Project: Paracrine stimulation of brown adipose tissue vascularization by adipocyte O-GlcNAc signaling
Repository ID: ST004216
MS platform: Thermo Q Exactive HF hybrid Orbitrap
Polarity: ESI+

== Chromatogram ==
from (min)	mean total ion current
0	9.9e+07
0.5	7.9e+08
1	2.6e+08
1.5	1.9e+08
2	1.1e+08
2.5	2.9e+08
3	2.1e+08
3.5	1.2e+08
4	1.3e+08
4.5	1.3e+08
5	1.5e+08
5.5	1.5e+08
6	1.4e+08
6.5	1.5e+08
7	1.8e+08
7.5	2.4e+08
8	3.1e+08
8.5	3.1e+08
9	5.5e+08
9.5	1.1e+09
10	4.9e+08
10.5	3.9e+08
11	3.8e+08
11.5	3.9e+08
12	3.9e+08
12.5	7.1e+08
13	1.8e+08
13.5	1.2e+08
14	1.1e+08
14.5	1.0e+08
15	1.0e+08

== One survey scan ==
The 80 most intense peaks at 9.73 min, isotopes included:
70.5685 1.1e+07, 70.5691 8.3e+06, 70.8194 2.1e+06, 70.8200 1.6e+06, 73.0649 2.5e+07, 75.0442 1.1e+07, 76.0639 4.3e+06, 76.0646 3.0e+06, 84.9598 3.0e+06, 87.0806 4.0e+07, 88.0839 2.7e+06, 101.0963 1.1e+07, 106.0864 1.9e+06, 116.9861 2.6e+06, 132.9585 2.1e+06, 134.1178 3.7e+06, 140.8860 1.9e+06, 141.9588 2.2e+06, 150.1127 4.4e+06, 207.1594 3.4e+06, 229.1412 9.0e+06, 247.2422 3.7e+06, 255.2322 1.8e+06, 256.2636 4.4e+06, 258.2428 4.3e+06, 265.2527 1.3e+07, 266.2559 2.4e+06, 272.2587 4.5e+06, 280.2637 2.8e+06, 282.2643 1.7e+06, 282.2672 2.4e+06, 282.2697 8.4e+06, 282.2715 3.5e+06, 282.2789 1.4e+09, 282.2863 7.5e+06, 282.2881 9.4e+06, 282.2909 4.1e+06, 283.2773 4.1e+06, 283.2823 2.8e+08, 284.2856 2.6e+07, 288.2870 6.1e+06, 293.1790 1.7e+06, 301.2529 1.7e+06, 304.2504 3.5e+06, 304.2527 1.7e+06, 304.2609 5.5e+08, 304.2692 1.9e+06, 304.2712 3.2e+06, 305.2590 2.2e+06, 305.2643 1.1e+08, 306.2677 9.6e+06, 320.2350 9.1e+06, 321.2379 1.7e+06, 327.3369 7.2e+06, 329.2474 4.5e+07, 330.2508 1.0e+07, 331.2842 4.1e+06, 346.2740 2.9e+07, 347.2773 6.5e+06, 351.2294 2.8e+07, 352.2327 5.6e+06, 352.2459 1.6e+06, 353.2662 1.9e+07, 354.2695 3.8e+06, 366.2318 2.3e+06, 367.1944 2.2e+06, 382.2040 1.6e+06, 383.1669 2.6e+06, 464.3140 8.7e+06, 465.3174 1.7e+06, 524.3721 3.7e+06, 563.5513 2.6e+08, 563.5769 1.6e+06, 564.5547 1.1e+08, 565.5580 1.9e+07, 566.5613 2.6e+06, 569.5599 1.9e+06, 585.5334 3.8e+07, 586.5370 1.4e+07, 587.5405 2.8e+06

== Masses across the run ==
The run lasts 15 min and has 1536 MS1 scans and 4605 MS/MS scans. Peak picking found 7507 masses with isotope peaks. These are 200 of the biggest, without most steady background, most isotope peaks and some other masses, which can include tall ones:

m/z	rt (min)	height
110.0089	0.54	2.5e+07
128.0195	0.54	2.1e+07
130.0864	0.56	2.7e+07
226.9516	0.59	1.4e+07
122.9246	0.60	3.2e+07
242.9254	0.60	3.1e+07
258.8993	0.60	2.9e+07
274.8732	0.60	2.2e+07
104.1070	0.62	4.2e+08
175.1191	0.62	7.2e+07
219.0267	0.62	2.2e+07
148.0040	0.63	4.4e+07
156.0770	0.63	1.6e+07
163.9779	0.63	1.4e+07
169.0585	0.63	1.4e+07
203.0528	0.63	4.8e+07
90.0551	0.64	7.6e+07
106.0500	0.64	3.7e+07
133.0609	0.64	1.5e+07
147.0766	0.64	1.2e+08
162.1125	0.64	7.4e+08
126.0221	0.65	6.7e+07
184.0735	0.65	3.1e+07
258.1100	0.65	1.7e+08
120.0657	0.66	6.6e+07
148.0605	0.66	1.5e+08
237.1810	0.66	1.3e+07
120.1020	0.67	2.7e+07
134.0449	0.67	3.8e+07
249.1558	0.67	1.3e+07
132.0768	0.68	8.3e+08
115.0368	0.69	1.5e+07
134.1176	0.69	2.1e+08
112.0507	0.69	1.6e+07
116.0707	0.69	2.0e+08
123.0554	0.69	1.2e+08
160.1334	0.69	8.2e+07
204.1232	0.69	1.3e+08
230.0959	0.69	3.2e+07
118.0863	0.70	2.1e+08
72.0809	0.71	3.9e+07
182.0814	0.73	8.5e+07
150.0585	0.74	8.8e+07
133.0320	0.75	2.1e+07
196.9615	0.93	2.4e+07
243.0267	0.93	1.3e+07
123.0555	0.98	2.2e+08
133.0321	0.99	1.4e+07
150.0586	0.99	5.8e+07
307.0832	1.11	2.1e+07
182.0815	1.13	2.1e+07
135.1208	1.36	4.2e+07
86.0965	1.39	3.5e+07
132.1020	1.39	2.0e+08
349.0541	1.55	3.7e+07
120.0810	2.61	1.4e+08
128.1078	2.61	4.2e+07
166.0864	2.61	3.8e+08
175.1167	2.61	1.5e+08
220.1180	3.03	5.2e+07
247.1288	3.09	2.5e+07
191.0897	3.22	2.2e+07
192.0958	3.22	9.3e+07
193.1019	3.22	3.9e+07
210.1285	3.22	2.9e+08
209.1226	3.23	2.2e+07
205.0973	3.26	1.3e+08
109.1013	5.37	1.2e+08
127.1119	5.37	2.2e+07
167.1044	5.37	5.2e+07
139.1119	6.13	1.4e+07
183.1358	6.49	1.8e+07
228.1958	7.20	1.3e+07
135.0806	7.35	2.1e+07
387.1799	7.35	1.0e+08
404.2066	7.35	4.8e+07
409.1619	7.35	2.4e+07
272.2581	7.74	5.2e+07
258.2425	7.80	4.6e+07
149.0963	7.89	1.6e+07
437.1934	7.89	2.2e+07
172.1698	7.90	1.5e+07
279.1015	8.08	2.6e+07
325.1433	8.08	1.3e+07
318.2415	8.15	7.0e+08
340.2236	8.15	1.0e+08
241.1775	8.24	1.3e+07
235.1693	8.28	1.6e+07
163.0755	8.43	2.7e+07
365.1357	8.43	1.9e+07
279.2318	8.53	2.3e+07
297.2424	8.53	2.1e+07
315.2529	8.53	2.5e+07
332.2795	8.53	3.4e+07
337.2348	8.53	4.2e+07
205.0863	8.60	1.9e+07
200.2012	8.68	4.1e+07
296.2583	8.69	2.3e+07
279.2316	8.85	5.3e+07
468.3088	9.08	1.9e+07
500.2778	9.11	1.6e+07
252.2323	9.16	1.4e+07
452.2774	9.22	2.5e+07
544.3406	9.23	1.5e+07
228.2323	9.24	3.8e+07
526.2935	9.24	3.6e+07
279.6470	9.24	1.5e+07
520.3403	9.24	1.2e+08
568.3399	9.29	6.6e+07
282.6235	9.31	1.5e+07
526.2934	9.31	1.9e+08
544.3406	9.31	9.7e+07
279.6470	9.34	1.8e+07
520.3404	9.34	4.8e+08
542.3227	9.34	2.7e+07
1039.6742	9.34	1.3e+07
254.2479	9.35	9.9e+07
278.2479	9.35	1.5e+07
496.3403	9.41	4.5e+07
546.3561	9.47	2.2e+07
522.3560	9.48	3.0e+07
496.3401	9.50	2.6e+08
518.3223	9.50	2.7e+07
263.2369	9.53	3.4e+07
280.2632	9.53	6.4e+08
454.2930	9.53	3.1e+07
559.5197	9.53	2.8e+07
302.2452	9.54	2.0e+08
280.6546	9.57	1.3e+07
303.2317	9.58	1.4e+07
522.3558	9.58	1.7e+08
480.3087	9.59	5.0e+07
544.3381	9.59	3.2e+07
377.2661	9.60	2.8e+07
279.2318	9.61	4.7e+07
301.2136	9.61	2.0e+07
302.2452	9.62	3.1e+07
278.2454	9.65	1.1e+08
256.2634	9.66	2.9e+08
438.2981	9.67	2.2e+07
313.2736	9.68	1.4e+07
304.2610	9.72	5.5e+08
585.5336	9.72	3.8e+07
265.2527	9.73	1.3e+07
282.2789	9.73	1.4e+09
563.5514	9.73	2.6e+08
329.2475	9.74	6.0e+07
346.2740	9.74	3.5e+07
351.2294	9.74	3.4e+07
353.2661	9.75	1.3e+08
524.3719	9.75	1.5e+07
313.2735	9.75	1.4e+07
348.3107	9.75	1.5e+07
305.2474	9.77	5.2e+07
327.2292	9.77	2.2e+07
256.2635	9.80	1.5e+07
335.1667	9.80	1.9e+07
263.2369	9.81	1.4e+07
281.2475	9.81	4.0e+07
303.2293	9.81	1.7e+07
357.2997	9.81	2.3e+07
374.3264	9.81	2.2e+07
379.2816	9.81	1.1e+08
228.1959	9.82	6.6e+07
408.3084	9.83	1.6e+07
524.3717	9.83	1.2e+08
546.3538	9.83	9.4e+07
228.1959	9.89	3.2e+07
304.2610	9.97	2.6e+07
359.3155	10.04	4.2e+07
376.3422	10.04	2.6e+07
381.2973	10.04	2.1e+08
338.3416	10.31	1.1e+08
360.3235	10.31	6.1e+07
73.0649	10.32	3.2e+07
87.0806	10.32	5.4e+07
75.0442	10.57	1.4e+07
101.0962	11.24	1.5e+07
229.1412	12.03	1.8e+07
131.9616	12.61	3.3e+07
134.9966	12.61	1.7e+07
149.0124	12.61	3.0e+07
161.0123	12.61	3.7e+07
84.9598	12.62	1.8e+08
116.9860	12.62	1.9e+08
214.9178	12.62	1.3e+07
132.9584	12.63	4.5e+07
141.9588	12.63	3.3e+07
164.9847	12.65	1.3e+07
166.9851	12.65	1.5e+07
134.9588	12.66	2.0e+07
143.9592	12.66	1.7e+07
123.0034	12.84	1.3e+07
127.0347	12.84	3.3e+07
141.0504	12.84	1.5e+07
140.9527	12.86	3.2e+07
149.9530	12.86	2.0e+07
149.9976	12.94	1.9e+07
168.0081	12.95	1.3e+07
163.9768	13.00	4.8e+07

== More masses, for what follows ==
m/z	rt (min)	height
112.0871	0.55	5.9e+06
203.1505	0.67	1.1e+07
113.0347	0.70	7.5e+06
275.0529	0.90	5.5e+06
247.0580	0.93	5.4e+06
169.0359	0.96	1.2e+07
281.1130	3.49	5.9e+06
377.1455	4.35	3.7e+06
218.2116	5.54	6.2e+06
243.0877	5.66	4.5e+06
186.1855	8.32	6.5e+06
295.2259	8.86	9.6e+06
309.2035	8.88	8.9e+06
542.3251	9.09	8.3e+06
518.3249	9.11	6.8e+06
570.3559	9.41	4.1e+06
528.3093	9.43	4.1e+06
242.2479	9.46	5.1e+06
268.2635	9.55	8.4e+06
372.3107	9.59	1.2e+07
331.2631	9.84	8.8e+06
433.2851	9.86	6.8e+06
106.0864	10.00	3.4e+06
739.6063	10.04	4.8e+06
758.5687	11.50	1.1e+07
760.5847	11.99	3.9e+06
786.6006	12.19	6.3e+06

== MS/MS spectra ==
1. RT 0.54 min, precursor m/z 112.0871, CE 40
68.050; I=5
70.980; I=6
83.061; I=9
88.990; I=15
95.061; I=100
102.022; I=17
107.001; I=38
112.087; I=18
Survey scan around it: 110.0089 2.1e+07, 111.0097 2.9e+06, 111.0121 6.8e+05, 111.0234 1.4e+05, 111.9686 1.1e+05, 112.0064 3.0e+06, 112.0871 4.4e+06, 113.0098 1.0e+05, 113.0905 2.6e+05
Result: Tentatively Histamine, NCCc1c[nH]cn1 (C5H9N3, [M+H]+). Likely class: Organonitrogen compounds.
Ranked candidates for C5H9N3 [M+H]+:
0.67 Histamine, NCCc1c[nH]cn1
0.33 other
Peaks:
68.050 = C4H6N+ loss of CH4N2
83.061 = C4H7N2+ loss of CH3N
95.061 = C5H7N2+ loss of NH3
112.087 = precursor

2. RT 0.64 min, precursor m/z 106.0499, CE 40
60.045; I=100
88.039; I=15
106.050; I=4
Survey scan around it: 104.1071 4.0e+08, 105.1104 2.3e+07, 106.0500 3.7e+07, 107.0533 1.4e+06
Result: Best structure, with high confidence: SERINE, NC(CO)C(=O)O (C3H7NO3, [M+H]+). Likely class: Carboxylic acids and derivatives.
Ranked candidates for C3H7NO3 [M+H]+:
0.92 SERINE, NC(CO)C(=O)O
0.08 other
Peaks:
60.045 = C2H6NO+ loss of CH2O2
88.039 = C3H6NO2+ loss of H2O
106.050 = precursor

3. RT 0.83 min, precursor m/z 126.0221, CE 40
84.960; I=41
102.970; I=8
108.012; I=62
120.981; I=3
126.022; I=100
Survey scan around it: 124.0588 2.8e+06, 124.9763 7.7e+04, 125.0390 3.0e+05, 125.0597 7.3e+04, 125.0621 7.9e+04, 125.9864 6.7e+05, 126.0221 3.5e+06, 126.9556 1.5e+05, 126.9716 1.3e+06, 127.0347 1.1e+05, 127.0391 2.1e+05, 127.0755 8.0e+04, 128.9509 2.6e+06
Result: Best structure, with high confidence: Taurine, NCCS(=O)(=O)O (C2H7NO3S, [M+H]+). Likely class: Organic sulfonic acids and derivatives.
Ranked candidates for C2H7NO3S [M+H]+:
0.94 Taurine, NCCS(=O)(=O)O
0.06 other
Peaks:
108.012 = C2H6NO2S+ loss of H2O
126.022 = precursor

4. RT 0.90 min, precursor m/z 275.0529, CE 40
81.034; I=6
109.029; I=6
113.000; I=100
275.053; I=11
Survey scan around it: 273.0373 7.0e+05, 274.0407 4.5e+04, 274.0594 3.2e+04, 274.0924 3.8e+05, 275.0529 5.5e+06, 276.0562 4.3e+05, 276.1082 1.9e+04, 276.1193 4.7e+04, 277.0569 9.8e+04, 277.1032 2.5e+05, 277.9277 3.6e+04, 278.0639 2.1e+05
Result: Tentatively COP(=O)(O)OC1C(O)C(O)C(O)C(O)C1O (C7H15O9P, [M+H]+).
Ranked candidates for C7H15O9P [M+H]+:
0.66 COP(=O)(O)OC1C(O)C(O)C(O)C(O)C1O
0.34 other
Peaks:
81.034 = C5H5O+
109.029 = C6H5O2+
113.000 = CH6O4P+ loss of C6H10O5
275.053 = precursor

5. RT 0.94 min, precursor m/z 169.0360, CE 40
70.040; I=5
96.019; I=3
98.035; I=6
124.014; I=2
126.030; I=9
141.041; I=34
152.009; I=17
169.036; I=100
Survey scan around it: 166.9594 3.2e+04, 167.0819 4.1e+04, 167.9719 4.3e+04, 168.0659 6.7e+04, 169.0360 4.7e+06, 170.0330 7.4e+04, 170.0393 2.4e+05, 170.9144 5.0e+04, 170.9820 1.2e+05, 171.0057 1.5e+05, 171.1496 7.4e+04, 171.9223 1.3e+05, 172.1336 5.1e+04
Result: [M+H]+ of Uric acid (C5H4N4O3); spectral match. Oc1nc(O)c2nc(O)[nH]c2n1. (Organoheterocyclic compounds > Imidazopyrimidines).
Peaks:
96.019 = C3H2N3O+ loss of C2H3NO2
98.035 = C3H4N3O+ loss of C2HNO2
124.014 = C4H2N3O2+ loss of CH3NO
126.030 = C4H4N3O2+ loss of HNCO
141.041 = C4H5N4O2+ loss of CO
169.036 = precursor

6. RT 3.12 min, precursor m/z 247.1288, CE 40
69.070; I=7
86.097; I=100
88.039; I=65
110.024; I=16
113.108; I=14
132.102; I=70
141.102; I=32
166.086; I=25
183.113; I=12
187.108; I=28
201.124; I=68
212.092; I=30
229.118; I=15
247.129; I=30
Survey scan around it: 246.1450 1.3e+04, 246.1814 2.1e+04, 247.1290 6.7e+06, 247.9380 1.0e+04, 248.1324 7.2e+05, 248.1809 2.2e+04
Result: Level 2: aspartylleucine | C10H18N2O5 | [M+H]+ | CC(C)CC(NC(=O)C(N)CC(=O)O)C(=O)O Stereochemistry is not determined. Class: Organic acids and derivatives / Carboxylic acids and derivatives.
Peaks:
69.070 = C5H9+ loss of C5H10N2O5
86.097 = C5H12N+ loss of C5H7NO5
88.039 = C3H6NO2+ loss of C7H13NO3
110.024 = C5H4NO2+
113.108 = C6H13N2+ loss of C4H6O5
132.102 = C6H14NO2+ loss of C4H5NO3
141.102 = C7H13N2O+ loss of C3H6O4
166.086 = C9H12NO2+
183.113 = C9H15N2O2+ loss of CH2O2 + H2O
187.108 = C8H15N2O3+ loss of C2H4O2
201.124 = C9H17N2O3+ loss of CH2O2
212.092 = C10H14NO4+ loss of H2O + NH3
229.118 = C10H17N2O4+ loss of H2O
247.129 = precursor

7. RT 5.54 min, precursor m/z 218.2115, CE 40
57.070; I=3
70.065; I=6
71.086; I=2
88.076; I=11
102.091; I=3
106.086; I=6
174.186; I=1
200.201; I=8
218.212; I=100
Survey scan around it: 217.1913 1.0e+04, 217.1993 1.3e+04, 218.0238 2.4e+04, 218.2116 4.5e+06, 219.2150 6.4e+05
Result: Tentatively 2-[2-hydroxyethyl(octyl)amino]ethanol, CCCCCCCCN(CCO)CCO (C12H27NO2, [M+H]+). Likely class: Organonitrogen compounds.
Ranked candidates:
0.60 2-[2-hydroxyethyl(octyl)amino]ethanol, CCCCCCCCN(CCO)CCO as [M+H]+
0.07 Dodecanoic acid, CCCCCCCCCCCC(=O)O as [M+NH4]+
0.33 other
Peaks:
57.070 = C4H9+ loss of C8H19NO2
70.065 = C4H8N+
71.086 = C5H11+ loss of C7H17NO2
88.076 = C4H10NO+ loss of C8H18O
102.091 = C5H12NO+ loss of C7H16O
106.086 = C4H12NO2+ loss of C8H16
174.186 = C10H24NO+ loss of C2H4O
200.201 = C12H26NO+ loss of H2O
218.212 = precursor

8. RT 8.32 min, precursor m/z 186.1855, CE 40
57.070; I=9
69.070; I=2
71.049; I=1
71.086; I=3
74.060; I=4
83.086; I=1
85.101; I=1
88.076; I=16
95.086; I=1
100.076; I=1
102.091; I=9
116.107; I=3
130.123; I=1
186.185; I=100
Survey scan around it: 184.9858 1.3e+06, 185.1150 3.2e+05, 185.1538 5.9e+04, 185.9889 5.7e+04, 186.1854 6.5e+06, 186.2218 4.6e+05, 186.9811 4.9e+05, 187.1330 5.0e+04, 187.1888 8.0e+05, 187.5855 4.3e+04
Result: Likely undecanamide, CCCCCCCCCCC(N)=O or a close isomer (C11H23NO, [M+H]+). Likely class: Fatty Acyls.
Peaks:
57.070 = C4H9+ loss of C7H15NO
69.070 = C5H9+ loss of C6H15NO
71.049 = C4H7O+ loss of C7H17N
71.086 = C5H11+ loss of C6H13NO
74.060 = C3H8NO+ loss of C8H16
83.086 = C6H11+ loss of C5H13NO
85.101 = C6H13+ loss of C5H11NO
88.076 = C4H10NO+ loss of C7H14
95.086 = C7H11+
100.076 = C5H10NO+ loss of C6H14
102.091 = C5H12NO+ loss of C6H12
116.107 = C6H14NO+ loss of C5H10
130.123 = C7H16NO+ loss of C4H8
186.185 = precursor

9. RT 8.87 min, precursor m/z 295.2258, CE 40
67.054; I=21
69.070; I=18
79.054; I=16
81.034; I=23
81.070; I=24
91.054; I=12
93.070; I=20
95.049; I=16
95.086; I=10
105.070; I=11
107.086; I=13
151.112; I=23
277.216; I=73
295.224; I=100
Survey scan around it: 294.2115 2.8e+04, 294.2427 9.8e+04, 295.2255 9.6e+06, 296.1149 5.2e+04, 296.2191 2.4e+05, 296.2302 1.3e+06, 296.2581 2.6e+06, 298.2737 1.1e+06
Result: Lipid FA 18:3;O (C18H30O3, [M+H]+), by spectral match. Only the carbons, unsaturation and extra oxygens of the chain are known. (fatty acid).
Peaks:
67.054 = C5H7+
69.070 = C5H9+
79.054 = C6H7+
81.034 = C5H5O+
81.070 = C6H9+
91.054 = C7H7+
93.070 = C7H9+
95.049 = C6H7O+
95.086 = C7H11+
105.070 = C8H9+ loss of C10H22O3
107.086 = C8H11+ loss of C10H20O3
151.112 = C10H15O+ loss of C8H16O2
277.216 = C18H29O2+ loss of H2O
295.224 = precursor

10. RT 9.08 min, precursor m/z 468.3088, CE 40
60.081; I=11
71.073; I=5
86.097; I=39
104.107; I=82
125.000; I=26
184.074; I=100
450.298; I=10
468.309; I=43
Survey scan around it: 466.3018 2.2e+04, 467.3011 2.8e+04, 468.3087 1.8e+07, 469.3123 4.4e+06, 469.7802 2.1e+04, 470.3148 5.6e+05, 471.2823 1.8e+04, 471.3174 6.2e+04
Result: lysophosphatidylcholine; LPC 14:0; C22H46NO7P; [M+H]+. Branching and the place of the chain on the backbone are not determined.
Peaks:
60.081 = C3H10N+
86.097 = C5H12N+
104.107 = C5H14NO+
125.000 = C2H6O4P+
184.074 = C5H15NO4P+
450.298 = C22H45NO6P+ loss of H2O
468.309 = precursor

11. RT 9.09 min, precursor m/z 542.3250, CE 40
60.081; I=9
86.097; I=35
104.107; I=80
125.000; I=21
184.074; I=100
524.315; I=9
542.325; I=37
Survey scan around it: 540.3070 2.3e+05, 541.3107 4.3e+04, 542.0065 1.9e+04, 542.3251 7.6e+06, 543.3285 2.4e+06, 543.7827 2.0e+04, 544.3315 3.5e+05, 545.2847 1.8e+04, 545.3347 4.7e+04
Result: lysophosphatidylcholine; LPC 20:5; C28H48NO7P; [M+H]+. The chain is known only by its carbons and double bonds.
Peaks:
60.081 = C3H10N+
86.097 = C5H12N+
104.107 = C5H14NO+
125.000 = C2H6O4P+
184.074 = C5H15NO4P+
524.315 = C28H47NO6P+ loss of H2O
542.325 = precursor

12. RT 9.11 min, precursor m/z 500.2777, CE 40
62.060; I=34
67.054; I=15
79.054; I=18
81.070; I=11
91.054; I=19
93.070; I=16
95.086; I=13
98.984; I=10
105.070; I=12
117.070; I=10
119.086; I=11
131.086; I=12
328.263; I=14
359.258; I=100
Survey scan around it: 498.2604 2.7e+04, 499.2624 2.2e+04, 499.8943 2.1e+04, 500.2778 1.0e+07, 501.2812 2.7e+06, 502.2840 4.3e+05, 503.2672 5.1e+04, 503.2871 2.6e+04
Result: Level 3: LPE 20:5 | C25H42NO7P | [M+H]+. Double-bond position and branching are not determined.
Peaks:
62.060 = C2H8NO+
67.054 = C5H7+
79.054 = C6H7+
81.070 = C6H9+
91.054 = C7H7+
93.070 = C7H9+
95.086 = C7H11+
98.984 = H4O4P+
105.070 = C8H9+
117.070 = C9H9+
119.086 = C9H11+
131.086 = C10H11+
328.263 = C22H34NO+ loss of C3H9O6P
359.258 = C23H35O3+ loss of C2H8NO4P

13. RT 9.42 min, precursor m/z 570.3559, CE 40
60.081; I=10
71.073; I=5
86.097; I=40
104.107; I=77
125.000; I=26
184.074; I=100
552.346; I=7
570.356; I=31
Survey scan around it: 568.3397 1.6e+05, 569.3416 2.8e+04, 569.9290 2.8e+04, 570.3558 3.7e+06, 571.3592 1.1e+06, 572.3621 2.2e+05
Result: lysophosphatidylcholine; LPC 22:5; C30H52NO7P; [M+H]+. Double-bond position and branching are not determined.
Peaks:
60.081 = C3H10N+
86.097 = C5H12N+
104.107 = C5H14NO+
125.000 = C2H6O4P+
184.074 = C5H15NO4P+
552.346 = C30H51NO6P+ loss of H2O
570.356 = precursor

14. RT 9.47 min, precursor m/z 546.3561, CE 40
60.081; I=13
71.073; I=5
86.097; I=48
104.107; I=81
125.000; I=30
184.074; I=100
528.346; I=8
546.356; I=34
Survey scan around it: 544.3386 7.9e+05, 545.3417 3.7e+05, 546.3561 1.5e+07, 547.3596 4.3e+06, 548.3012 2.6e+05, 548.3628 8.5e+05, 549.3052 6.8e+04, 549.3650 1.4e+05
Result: LPC 20:3, C28H52NO7P, [M+H]+; lysophosphatidylcholine by its class-specific fragments.
Peaks:
60.081 = C3H10N+
86.097 = C5H12N+
104.107 = C5H14NO+
125.000 = C2H6O4P+
184.074 = C5H15NO4P+
528.346 = C28H51NO6P+ loss of H2O
546.356 = precursor

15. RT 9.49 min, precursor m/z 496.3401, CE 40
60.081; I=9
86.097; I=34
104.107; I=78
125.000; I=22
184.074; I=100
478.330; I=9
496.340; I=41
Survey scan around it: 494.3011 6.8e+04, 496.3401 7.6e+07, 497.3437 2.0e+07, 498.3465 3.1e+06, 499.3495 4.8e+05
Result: [M+H]+ of LPC 16:0, C24H50NO7P (rule-based lipid annotation).
Peaks:
60.081 = C3H10N+
86.097 = C5H12N+
104.107 = C5H14NO+
125.000 = C2H6O4P+
184.074 = C5H15NO4P+
478.330 = C24H49NO6P+ loss of H2O
496.340 = precursor

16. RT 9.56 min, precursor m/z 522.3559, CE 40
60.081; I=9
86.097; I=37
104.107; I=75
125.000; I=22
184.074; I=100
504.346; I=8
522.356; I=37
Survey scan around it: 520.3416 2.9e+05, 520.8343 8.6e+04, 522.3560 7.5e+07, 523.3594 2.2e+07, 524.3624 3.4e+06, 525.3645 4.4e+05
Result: Level 3: LPC 18:1 | C26H52NO7P | [M+H]+.
Peaks:
60.081 = C3H10N+
86.097 = C5H12N+
104.107 = C5H14NO+
125.000 = C2H6O4P+
184.074 = C5H15NO4P+
504.346 = C26H51NO6P+ loss of H2O
522.356 = precursor

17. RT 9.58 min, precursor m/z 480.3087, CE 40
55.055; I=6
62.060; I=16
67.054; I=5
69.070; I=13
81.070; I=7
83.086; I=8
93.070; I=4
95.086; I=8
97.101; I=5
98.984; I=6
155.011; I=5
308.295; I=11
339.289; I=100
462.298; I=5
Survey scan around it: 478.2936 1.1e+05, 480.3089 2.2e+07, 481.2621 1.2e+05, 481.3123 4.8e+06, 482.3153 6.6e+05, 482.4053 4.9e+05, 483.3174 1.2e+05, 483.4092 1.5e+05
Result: LPE 18:1, C23H46NO7P, [M+H]+; lysophosphatidylethanolamine by its class-specific fragments. The chain is known only by its carbons and double bonds.
Peaks:
55.055 = C4H7+
62.060 = C2H8NO+
67.054 = C5H7+
69.070 = C5H9+
81.070 = C6H9+
83.086 = C6H11+
93.070 = C7H9+
95.086 = C7H11+
97.101 = C7H13+
98.984 = H4O4P+
155.011 = C3H8O5P+
308.295 = C20H38NO+ loss of C3H9O6P
339.289 = C21H39O3+ loss of C2H8NO4P
462.298 = C23H45NO6P+ loss of H2O

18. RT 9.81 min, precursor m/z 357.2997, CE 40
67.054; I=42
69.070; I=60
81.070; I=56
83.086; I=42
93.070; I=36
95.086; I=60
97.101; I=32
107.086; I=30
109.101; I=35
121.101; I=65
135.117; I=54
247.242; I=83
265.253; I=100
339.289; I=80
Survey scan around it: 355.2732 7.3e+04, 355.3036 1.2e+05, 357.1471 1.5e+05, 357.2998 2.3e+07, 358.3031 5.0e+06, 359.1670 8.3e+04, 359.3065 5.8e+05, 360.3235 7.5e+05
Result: [M+H]+ of MG 18:1, C21H40O4; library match, given at the level the spectrum supports. (monoacylglycerol).
Peaks:
67.054 = C5H7+
69.070 = C5H9+
81.070 = C6H9+
83.086 = C6H11+
93.070 = C7H9+
95.086 = C7H11+
97.101 = C7H13+
107.086 = C8H11+
109.101 = C8H13+
121.101 = C9H13+
135.117 = C10H15+
247.242 = C18H31+
265.253 = C18H33O+ loss of C3H8O3
339.289 = C21H39O3+ loss of H2O

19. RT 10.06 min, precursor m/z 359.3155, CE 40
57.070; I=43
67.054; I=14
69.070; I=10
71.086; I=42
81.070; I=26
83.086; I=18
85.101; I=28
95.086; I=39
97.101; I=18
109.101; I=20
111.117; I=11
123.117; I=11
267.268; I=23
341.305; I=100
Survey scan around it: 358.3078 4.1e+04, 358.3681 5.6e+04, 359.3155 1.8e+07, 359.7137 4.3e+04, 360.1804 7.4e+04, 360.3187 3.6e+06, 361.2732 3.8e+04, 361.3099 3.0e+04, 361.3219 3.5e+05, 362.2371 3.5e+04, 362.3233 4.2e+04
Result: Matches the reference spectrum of MG 18:0: C21H42O4, ion [M+H]+. Class: monoacylglycerol.
Peaks:
57.070 = C4H9+
67.054 = C5H7+
69.070 = C5H9+
71.086 = C5H11+
81.070 = C6H9+
83.086 = C6H11+
85.101 = C6H13+
95.086 = C7H11+
97.101 = C7H13+
109.101 = C8H13+
111.117 = C8H15+
123.117 = C9H15+
267.268 = C18H35O+ loss of C3H8O3
341.305 = C21H41O3+ loss of H2O

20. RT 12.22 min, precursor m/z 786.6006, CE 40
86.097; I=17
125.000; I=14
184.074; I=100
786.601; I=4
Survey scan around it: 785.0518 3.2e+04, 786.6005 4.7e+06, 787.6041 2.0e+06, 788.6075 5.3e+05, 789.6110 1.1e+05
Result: Lipid: PC 36:2 (C44H84NO8P, [M+H]+).
Peaks:
86.097 = C5H12N+
125.000 = C2H6O4P+
184.074 = C5H15NO4P+
786.601 = precursor

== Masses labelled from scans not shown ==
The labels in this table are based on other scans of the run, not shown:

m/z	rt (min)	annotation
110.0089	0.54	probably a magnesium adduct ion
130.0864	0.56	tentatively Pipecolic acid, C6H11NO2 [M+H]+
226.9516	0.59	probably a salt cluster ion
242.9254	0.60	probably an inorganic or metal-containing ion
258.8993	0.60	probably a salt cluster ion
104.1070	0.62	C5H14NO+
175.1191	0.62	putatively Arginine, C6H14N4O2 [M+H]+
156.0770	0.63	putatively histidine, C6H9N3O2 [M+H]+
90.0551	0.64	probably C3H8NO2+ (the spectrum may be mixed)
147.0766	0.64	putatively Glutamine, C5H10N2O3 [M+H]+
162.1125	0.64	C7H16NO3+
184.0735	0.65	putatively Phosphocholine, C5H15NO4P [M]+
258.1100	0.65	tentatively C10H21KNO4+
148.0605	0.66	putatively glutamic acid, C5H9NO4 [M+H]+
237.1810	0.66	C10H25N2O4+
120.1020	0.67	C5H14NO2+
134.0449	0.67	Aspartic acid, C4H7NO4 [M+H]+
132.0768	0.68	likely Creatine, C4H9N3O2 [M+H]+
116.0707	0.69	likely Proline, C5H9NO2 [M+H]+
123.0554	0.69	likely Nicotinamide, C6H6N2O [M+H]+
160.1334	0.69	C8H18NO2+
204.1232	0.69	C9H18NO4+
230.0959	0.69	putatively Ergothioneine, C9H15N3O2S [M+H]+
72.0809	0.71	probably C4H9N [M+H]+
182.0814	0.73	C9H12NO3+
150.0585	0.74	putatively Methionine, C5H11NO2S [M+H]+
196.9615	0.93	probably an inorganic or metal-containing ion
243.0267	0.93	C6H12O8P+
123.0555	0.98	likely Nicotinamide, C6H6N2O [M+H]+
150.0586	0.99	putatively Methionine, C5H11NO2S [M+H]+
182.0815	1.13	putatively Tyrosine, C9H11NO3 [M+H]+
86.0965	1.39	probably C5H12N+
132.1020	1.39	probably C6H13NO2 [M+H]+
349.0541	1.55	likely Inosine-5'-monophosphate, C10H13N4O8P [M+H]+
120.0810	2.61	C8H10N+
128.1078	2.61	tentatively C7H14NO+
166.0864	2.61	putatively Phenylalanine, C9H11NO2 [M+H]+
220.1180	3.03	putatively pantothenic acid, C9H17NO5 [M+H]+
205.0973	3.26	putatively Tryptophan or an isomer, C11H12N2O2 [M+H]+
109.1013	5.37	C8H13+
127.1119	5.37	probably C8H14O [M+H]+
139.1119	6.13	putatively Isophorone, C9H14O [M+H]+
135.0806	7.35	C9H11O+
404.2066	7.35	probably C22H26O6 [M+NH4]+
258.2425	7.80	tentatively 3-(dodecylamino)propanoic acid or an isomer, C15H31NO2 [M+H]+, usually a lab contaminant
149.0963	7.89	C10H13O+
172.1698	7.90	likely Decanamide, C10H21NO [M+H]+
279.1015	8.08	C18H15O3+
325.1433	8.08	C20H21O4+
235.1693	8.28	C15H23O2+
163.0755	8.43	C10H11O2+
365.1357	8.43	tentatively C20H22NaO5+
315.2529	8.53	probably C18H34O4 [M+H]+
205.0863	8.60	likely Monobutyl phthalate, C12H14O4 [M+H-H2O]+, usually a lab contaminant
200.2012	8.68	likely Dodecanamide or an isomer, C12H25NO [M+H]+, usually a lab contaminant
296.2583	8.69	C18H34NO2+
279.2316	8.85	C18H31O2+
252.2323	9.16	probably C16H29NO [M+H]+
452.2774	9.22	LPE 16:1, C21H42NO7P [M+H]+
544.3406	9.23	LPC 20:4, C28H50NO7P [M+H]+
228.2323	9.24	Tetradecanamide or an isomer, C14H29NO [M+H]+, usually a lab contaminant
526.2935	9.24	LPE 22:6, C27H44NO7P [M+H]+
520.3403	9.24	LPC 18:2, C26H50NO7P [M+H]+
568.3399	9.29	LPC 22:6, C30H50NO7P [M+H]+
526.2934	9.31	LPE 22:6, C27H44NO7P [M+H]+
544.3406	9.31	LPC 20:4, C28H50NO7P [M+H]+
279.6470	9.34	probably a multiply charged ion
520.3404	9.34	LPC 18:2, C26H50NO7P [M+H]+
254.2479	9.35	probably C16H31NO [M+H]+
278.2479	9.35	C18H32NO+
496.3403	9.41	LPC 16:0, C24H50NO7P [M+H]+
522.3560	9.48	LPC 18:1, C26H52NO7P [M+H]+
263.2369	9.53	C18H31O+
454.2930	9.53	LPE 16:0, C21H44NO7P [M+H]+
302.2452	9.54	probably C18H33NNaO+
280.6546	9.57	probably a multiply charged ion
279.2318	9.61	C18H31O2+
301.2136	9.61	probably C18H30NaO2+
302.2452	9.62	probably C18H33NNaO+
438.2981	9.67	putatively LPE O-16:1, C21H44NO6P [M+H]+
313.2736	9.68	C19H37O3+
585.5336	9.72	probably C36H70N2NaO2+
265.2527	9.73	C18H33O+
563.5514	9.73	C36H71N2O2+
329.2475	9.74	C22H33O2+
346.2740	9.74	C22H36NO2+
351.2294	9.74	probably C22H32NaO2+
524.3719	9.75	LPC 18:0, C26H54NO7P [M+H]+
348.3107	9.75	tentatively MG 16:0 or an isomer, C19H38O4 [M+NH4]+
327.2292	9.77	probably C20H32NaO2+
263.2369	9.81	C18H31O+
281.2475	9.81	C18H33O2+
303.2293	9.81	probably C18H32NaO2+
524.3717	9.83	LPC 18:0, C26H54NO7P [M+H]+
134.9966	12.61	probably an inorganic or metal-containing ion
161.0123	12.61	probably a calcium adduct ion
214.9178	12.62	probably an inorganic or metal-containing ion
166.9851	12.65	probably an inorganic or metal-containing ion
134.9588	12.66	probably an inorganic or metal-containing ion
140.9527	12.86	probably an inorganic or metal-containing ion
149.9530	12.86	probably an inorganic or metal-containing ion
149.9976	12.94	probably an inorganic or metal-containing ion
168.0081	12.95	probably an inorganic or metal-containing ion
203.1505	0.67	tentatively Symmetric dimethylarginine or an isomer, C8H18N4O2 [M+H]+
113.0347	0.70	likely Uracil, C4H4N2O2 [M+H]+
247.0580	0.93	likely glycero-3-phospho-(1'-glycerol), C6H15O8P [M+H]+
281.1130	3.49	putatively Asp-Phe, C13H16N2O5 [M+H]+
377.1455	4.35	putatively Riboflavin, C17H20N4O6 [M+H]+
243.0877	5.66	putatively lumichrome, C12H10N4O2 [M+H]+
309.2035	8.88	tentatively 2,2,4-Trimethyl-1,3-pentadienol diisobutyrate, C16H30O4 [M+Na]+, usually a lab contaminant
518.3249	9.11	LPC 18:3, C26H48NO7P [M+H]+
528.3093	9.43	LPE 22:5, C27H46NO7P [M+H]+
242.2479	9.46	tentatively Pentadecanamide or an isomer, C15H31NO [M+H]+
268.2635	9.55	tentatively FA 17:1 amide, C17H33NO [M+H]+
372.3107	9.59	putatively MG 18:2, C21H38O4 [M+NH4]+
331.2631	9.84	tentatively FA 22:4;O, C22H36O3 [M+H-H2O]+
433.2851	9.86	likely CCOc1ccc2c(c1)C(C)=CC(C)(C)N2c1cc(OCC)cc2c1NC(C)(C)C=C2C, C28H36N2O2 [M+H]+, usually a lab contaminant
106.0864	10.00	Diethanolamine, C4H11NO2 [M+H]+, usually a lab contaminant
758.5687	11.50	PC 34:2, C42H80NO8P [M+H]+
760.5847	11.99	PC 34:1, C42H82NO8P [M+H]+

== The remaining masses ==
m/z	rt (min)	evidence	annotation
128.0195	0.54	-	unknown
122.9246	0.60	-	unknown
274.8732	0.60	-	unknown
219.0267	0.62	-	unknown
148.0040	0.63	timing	probably [M+Na]+ of the molecule that gives 126.0221 (Taurine)
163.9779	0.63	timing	probably [M+K]+ of the molecule that gives 126.0221 (Taurine)
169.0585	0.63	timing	probably [M+Na]+ of the molecule that gives 147.0766 (putatively Glutamine)
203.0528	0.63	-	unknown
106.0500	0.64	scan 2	SERINE, C3H7NO3 [M+H]+
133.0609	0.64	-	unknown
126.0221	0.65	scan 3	Taurine, C2H7NO3S [M+H]+
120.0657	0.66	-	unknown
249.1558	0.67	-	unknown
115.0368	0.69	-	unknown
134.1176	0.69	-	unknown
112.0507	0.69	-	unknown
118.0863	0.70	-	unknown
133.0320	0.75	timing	probably [M+H-NH3]+ of the molecule that gives 150.0585 (putatively Methionine)
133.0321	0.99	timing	probably [M+H-NH3]+ of the molecule that gives 150.0586 (putatively Methionine)
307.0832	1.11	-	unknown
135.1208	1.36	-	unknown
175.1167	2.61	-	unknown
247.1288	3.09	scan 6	putatively aspartylleucine or an isomer, C10H18N2O5 [M+H]+
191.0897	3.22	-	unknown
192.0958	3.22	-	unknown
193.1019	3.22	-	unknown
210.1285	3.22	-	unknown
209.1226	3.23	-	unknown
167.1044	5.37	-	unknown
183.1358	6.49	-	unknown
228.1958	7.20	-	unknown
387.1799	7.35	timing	probably [M+H]+ of the molecule that gives 404.2066 (C22H26O6)
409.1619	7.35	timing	probably [M+Na]+ of the molecule that gives 404.2066 (C22H26O6)
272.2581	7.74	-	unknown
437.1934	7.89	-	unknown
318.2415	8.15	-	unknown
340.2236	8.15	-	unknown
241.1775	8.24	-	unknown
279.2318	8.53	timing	probably [M+H-2H2O]+ of the molecule that gives 315.2529 (C18H34O4)
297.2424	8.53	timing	probably [M+H-H2O]+ of the molecule that gives 315.2529 (C18H34O4)
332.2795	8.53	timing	probably [M+NH4]+ of the molecule that gives 315.2529 (C18H34O4)
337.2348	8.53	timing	probably [M+Na]+ of the molecule that gives 315.2529 (C18H34O4)
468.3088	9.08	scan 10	LPC 14:0, C22H46NO7P [M+H]+
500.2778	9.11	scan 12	LPE 20:5, C25H42NO7P [M+H]+
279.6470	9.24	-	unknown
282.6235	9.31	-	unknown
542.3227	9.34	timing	probably [M+Na]+ of the molecule that gives 520.3404 (LPC 18:2)
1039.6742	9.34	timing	probably [2M+H]+ of the molecule that gives 520.3404 (LPC 18:2)
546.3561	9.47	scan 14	LPC 20:3, C28H52NO7P [M+H]+
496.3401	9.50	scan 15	LPC 16:0, C24H50NO7P [M+H]+
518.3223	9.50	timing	probably [M+Na]+ of the molecule that gives 496.3401 (LPC 16:0)
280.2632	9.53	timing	probably [M+H]+ of the molecule that gives 302.2452 (C18H33NO)
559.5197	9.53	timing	probably [2M+H]+ of the molecule that gives 302.2452 (C18H33NO)
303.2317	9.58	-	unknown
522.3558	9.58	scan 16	LPC 18:1, C26H52NO7P [M+H]+
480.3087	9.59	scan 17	LPE 18:1, C23H46NO7P [M+H]+
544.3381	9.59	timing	probably [M+Na]+ of the molecule that gives 522.3558 (LPC 18:1)
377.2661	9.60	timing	probably [M+Na]+ of the molecule that gives 372.3107 (putatively MG 18:2)
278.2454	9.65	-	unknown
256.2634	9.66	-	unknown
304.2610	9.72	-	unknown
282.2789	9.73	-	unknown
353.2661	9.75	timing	probably [M+Na]+ of the molecule that gives 348.3107 (tentatively MG 16:0 or an isomer)
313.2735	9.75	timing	probably [M+H-H2O]+ of the molecule that gives 348.3107 (tentatively MG 16:0 or an isomer)
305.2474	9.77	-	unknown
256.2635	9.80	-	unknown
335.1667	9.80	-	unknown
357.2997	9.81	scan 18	putatively MG 18:1, C21H40O4 [M+H]+
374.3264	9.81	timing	probably [M+NH4]+ of the molecule that gives 357.2997 (putatively MG 18:1)
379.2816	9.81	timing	probably [M+Na]+ of the molecule that gives 357.2997 (putatively MG 18:1)
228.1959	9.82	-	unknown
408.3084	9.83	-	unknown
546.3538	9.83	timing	probably [M+Na]+ of the molecule that gives 524.3717 (LPC 18:0)
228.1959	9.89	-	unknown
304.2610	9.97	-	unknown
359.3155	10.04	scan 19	putatively MG 18:0, C21H42O4 [M+H]+
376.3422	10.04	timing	probably [M+NH4]+ of the molecule that gives 359.3155 (putatively MG 18:0)
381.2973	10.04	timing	probably [M+Na]+ of the molecule that gives 359.3155 (putatively MG 18:0)
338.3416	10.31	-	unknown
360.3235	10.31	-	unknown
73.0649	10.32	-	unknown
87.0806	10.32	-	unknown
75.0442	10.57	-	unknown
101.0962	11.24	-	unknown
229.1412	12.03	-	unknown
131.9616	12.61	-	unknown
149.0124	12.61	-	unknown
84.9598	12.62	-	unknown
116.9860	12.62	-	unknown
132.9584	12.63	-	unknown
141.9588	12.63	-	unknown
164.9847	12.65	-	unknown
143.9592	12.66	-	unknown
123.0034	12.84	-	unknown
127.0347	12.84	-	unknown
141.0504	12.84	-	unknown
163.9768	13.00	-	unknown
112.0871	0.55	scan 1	tentatively Histamine, C5H9N3 [M+H]+
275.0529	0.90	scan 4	tentatively COP(=O)(O)OC1C(O)C(O)C(O)C(O)C1O, C7H15O9P [M+H]+
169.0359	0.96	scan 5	putatively Uric acid, C5H4N4O3 [M+H]+
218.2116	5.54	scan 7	tentatively 2-[2-hydroxyethyl(octyl)amino]ethanol, C12H27NO2 [M+H]+, usually a lab contaminant
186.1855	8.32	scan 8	likely undecanamide or an isomer, C11H23NO [M+H]+
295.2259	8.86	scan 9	putatively FA 18:3;O, C18H30O3 [M+H]+
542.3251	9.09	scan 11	LPC 20:5, C28H48NO7P [M+H]+
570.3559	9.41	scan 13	LPC 22:5, C30H52NO7P [M+H]+
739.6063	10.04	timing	probably [2M+Na]+ of the molecule that gives 359.3155 (putatively MG 18:0)
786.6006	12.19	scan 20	PC 36:2, C44H84NO8P [M+H]+

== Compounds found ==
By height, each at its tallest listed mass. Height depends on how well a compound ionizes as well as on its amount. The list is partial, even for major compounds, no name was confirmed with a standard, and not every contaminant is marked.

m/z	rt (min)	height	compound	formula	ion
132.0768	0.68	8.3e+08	likely Creatine	C4H9N3O2	[M+H]+
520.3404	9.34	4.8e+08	LPC 18:2	C26H50NO7P	[M+H]+
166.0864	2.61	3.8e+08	putatively Phenylalanine	C9H11NO2	[M+H]+
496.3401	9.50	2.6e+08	LPC 16:0	C24H50NO7P	[M+H]+
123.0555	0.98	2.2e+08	likely Nicotinamide	C6H6N2O	[M+H]+
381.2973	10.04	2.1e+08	putatively MG 18:0	C21H42O4	probably [M+Na]+
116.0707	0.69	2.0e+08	likely Proline	C5H9NO2	[M+H]+
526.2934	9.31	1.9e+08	LPE 22:6	C27H44NO7P	[M+H]+
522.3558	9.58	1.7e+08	LPC 18:1	C26H52NO7P	[M+H]+
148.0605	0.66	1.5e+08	putatively glutamic acid	C5H9NO4	[M+H]+
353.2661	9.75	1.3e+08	tentatively MG 16:0 or an isomer	C19H38O4	probably [M+Na]+
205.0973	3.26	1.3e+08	putatively Tryptophan or an isomer	C11H12N2O2	[M+H]+
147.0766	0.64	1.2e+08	putatively Glutamine	C5H10N2O3	[M+H]+
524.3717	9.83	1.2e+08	LPC 18:0	C26H54NO7P	[M+H]+
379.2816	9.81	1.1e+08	putatively MG 18:1	C21H40O4	probably [M+Na]+
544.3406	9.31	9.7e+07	LPC 20:4	C28H50NO7P	[M+H]+
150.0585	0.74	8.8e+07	putatively Methionine	C5H11NO2S	[M+H]+
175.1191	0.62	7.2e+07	putatively Arginine	C6H14N4O2	[M+H]+
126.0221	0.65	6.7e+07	Taurine	C2H7NO3S	[M+H]+
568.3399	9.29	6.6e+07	LPC 22:6	C30H50NO7P	[M+H]+
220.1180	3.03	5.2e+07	putatively pantothenic acid	C9H17NO5	[M+H]+
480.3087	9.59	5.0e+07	LPE 18:1	C23H46NO7P	[M+H]+
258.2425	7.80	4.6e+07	tentatively 3-(dodecylamino)propanoic acid or an isomer, usually a lab contaminant	C15H31NO2	[M+H]+
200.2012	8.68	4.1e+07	likely Dodecanamide or an isomer, usually a lab contaminant	C12H25NO	[M+H]+
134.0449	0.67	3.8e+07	Aspartic acid	C4H7NO4	[M+H]+
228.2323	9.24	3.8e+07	Tetradecanamide or an isomer, usually a lab contaminant	C14H29NO	[M+H]+
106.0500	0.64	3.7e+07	SERINE	C3H7NO3	[M+H]+
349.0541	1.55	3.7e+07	likely Inosine-5'-monophosphate	C10H13N4O8P	[M+H]+
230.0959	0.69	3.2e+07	putatively Ergothioneine	C9H15N3O2S	[M+H]+
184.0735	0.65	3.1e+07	putatively Phosphocholine	C5H15NO4P	[M]+
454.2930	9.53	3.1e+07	LPE 16:0	C21H44NO7P	[M+H]+
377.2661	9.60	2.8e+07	putatively MG 18:2	C21H38O4	probably [M+Na]+
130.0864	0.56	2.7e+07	tentatively Pipecolic acid	C6H11NO2	[M+H]+
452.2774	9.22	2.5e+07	LPE 16:1	C21H42NO7P	[M+H]+
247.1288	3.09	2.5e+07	putatively aspartylleucine or an isomer	C10H18N2O5	[M+H]+
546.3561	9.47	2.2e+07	LPC 20:3	C28H52NO7P	[M+H]+
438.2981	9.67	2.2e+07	putatively LPE O-16:1	C21H44NO6P	[M+H]+
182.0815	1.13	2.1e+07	putatively Tyrosine	C9H11NO3	[M+H]+
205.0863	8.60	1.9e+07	likely Monobutyl phthalate, usually a lab contaminant	C12H14O4	[M+H-H2O]+
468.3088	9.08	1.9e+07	LPC 14:0	C22H46NO7P	[M+H]+
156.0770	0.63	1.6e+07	putatively histidine	C6H9N3O2	[M+H]+
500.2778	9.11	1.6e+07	LPE 20:5	C25H42NO7P	[M+H]+
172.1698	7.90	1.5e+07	likely Decanamide	C10H21NO	[M+H]+
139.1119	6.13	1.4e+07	putatively Isophorone	C9H14O	[M+H]+
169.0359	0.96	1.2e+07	putatively Uric acid	C5H4N4O3	[M+H]+
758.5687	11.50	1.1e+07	PC 34:2	C42H80NO8P	[M+H]+
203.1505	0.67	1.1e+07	tentatively Symmetric dimethylarginine or an isomer	C8H18N4O2	[M+H]+
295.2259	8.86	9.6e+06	putatively FA 18:3;O	C18H30O3	[M+H]+
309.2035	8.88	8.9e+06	tentatively 2,2,4-Trimethyl-1,3-pentadienol diisobutyrate, usually a lab contaminant	C16H30O4	[M+Na]+
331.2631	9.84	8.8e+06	tentatively FA 22:4;O	C22H36O3	[M+H-H2O]+
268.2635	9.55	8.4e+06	tentatively FA 17:1 amide	C17H33NO	[M+H]+
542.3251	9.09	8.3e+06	LPC 20:5	C28H48NO7P	[M+H]+
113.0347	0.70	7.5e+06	likely Uracil	C4H4N2O2	[M+H]+
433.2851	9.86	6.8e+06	likely CCOc1ccc2c(c1)C(C)=CC(C)(C)N2c1cc(OCC)cc2c1NC(C)(C)C=C2C, usually a lab contaminant	C28H36N2O2	[M+H]+
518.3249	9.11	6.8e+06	LPC 18:3	C26H48NO7P	[M+H]+
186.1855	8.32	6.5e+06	likely undecanamide or an isomer	C11H23NO	[M+H]+
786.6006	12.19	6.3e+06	PC 36:2	C44H84NO8P	[M+H]+
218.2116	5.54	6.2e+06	tentatively 2-[2-hydroxyethyl(octyl)amino]ethanol, usually a lab contaminant	C12H27NO2	[M+H]+
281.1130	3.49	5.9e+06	putatively Asp-Phe	C13H16N2O5	[M+H]+
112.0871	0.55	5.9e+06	tentatively Histamine	C5H9N3	[M+H]+
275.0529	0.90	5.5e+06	tentatively COP(=O)(O)OC1C(O)C(O)C(O)C(O)C1O	C7H15O9P	[M+H]+
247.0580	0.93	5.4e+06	likely glycero-3-phospho-(1'-glycerol)	C6H15O8P	[M+H]+
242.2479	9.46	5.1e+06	tentatively Pentadecanamide or an isomer	C15H31NO	[M+H]+
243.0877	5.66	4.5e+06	putatively lumichrome	C12H10N4O2	[M+H]+
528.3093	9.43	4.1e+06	LPE 22:5	C27H46NO7P	[M+H]+
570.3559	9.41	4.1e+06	LPC 22:5	C30H52NO7P	[M+H]+
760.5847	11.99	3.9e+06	PC 34:1	C42H82NO8P	[M+H]+
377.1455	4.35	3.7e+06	putatively Riboflavin	C17H20N4O6	[M+H]+
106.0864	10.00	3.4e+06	Diethanolamine, usually a lab contaminant	C4H11NO2	[M+H]+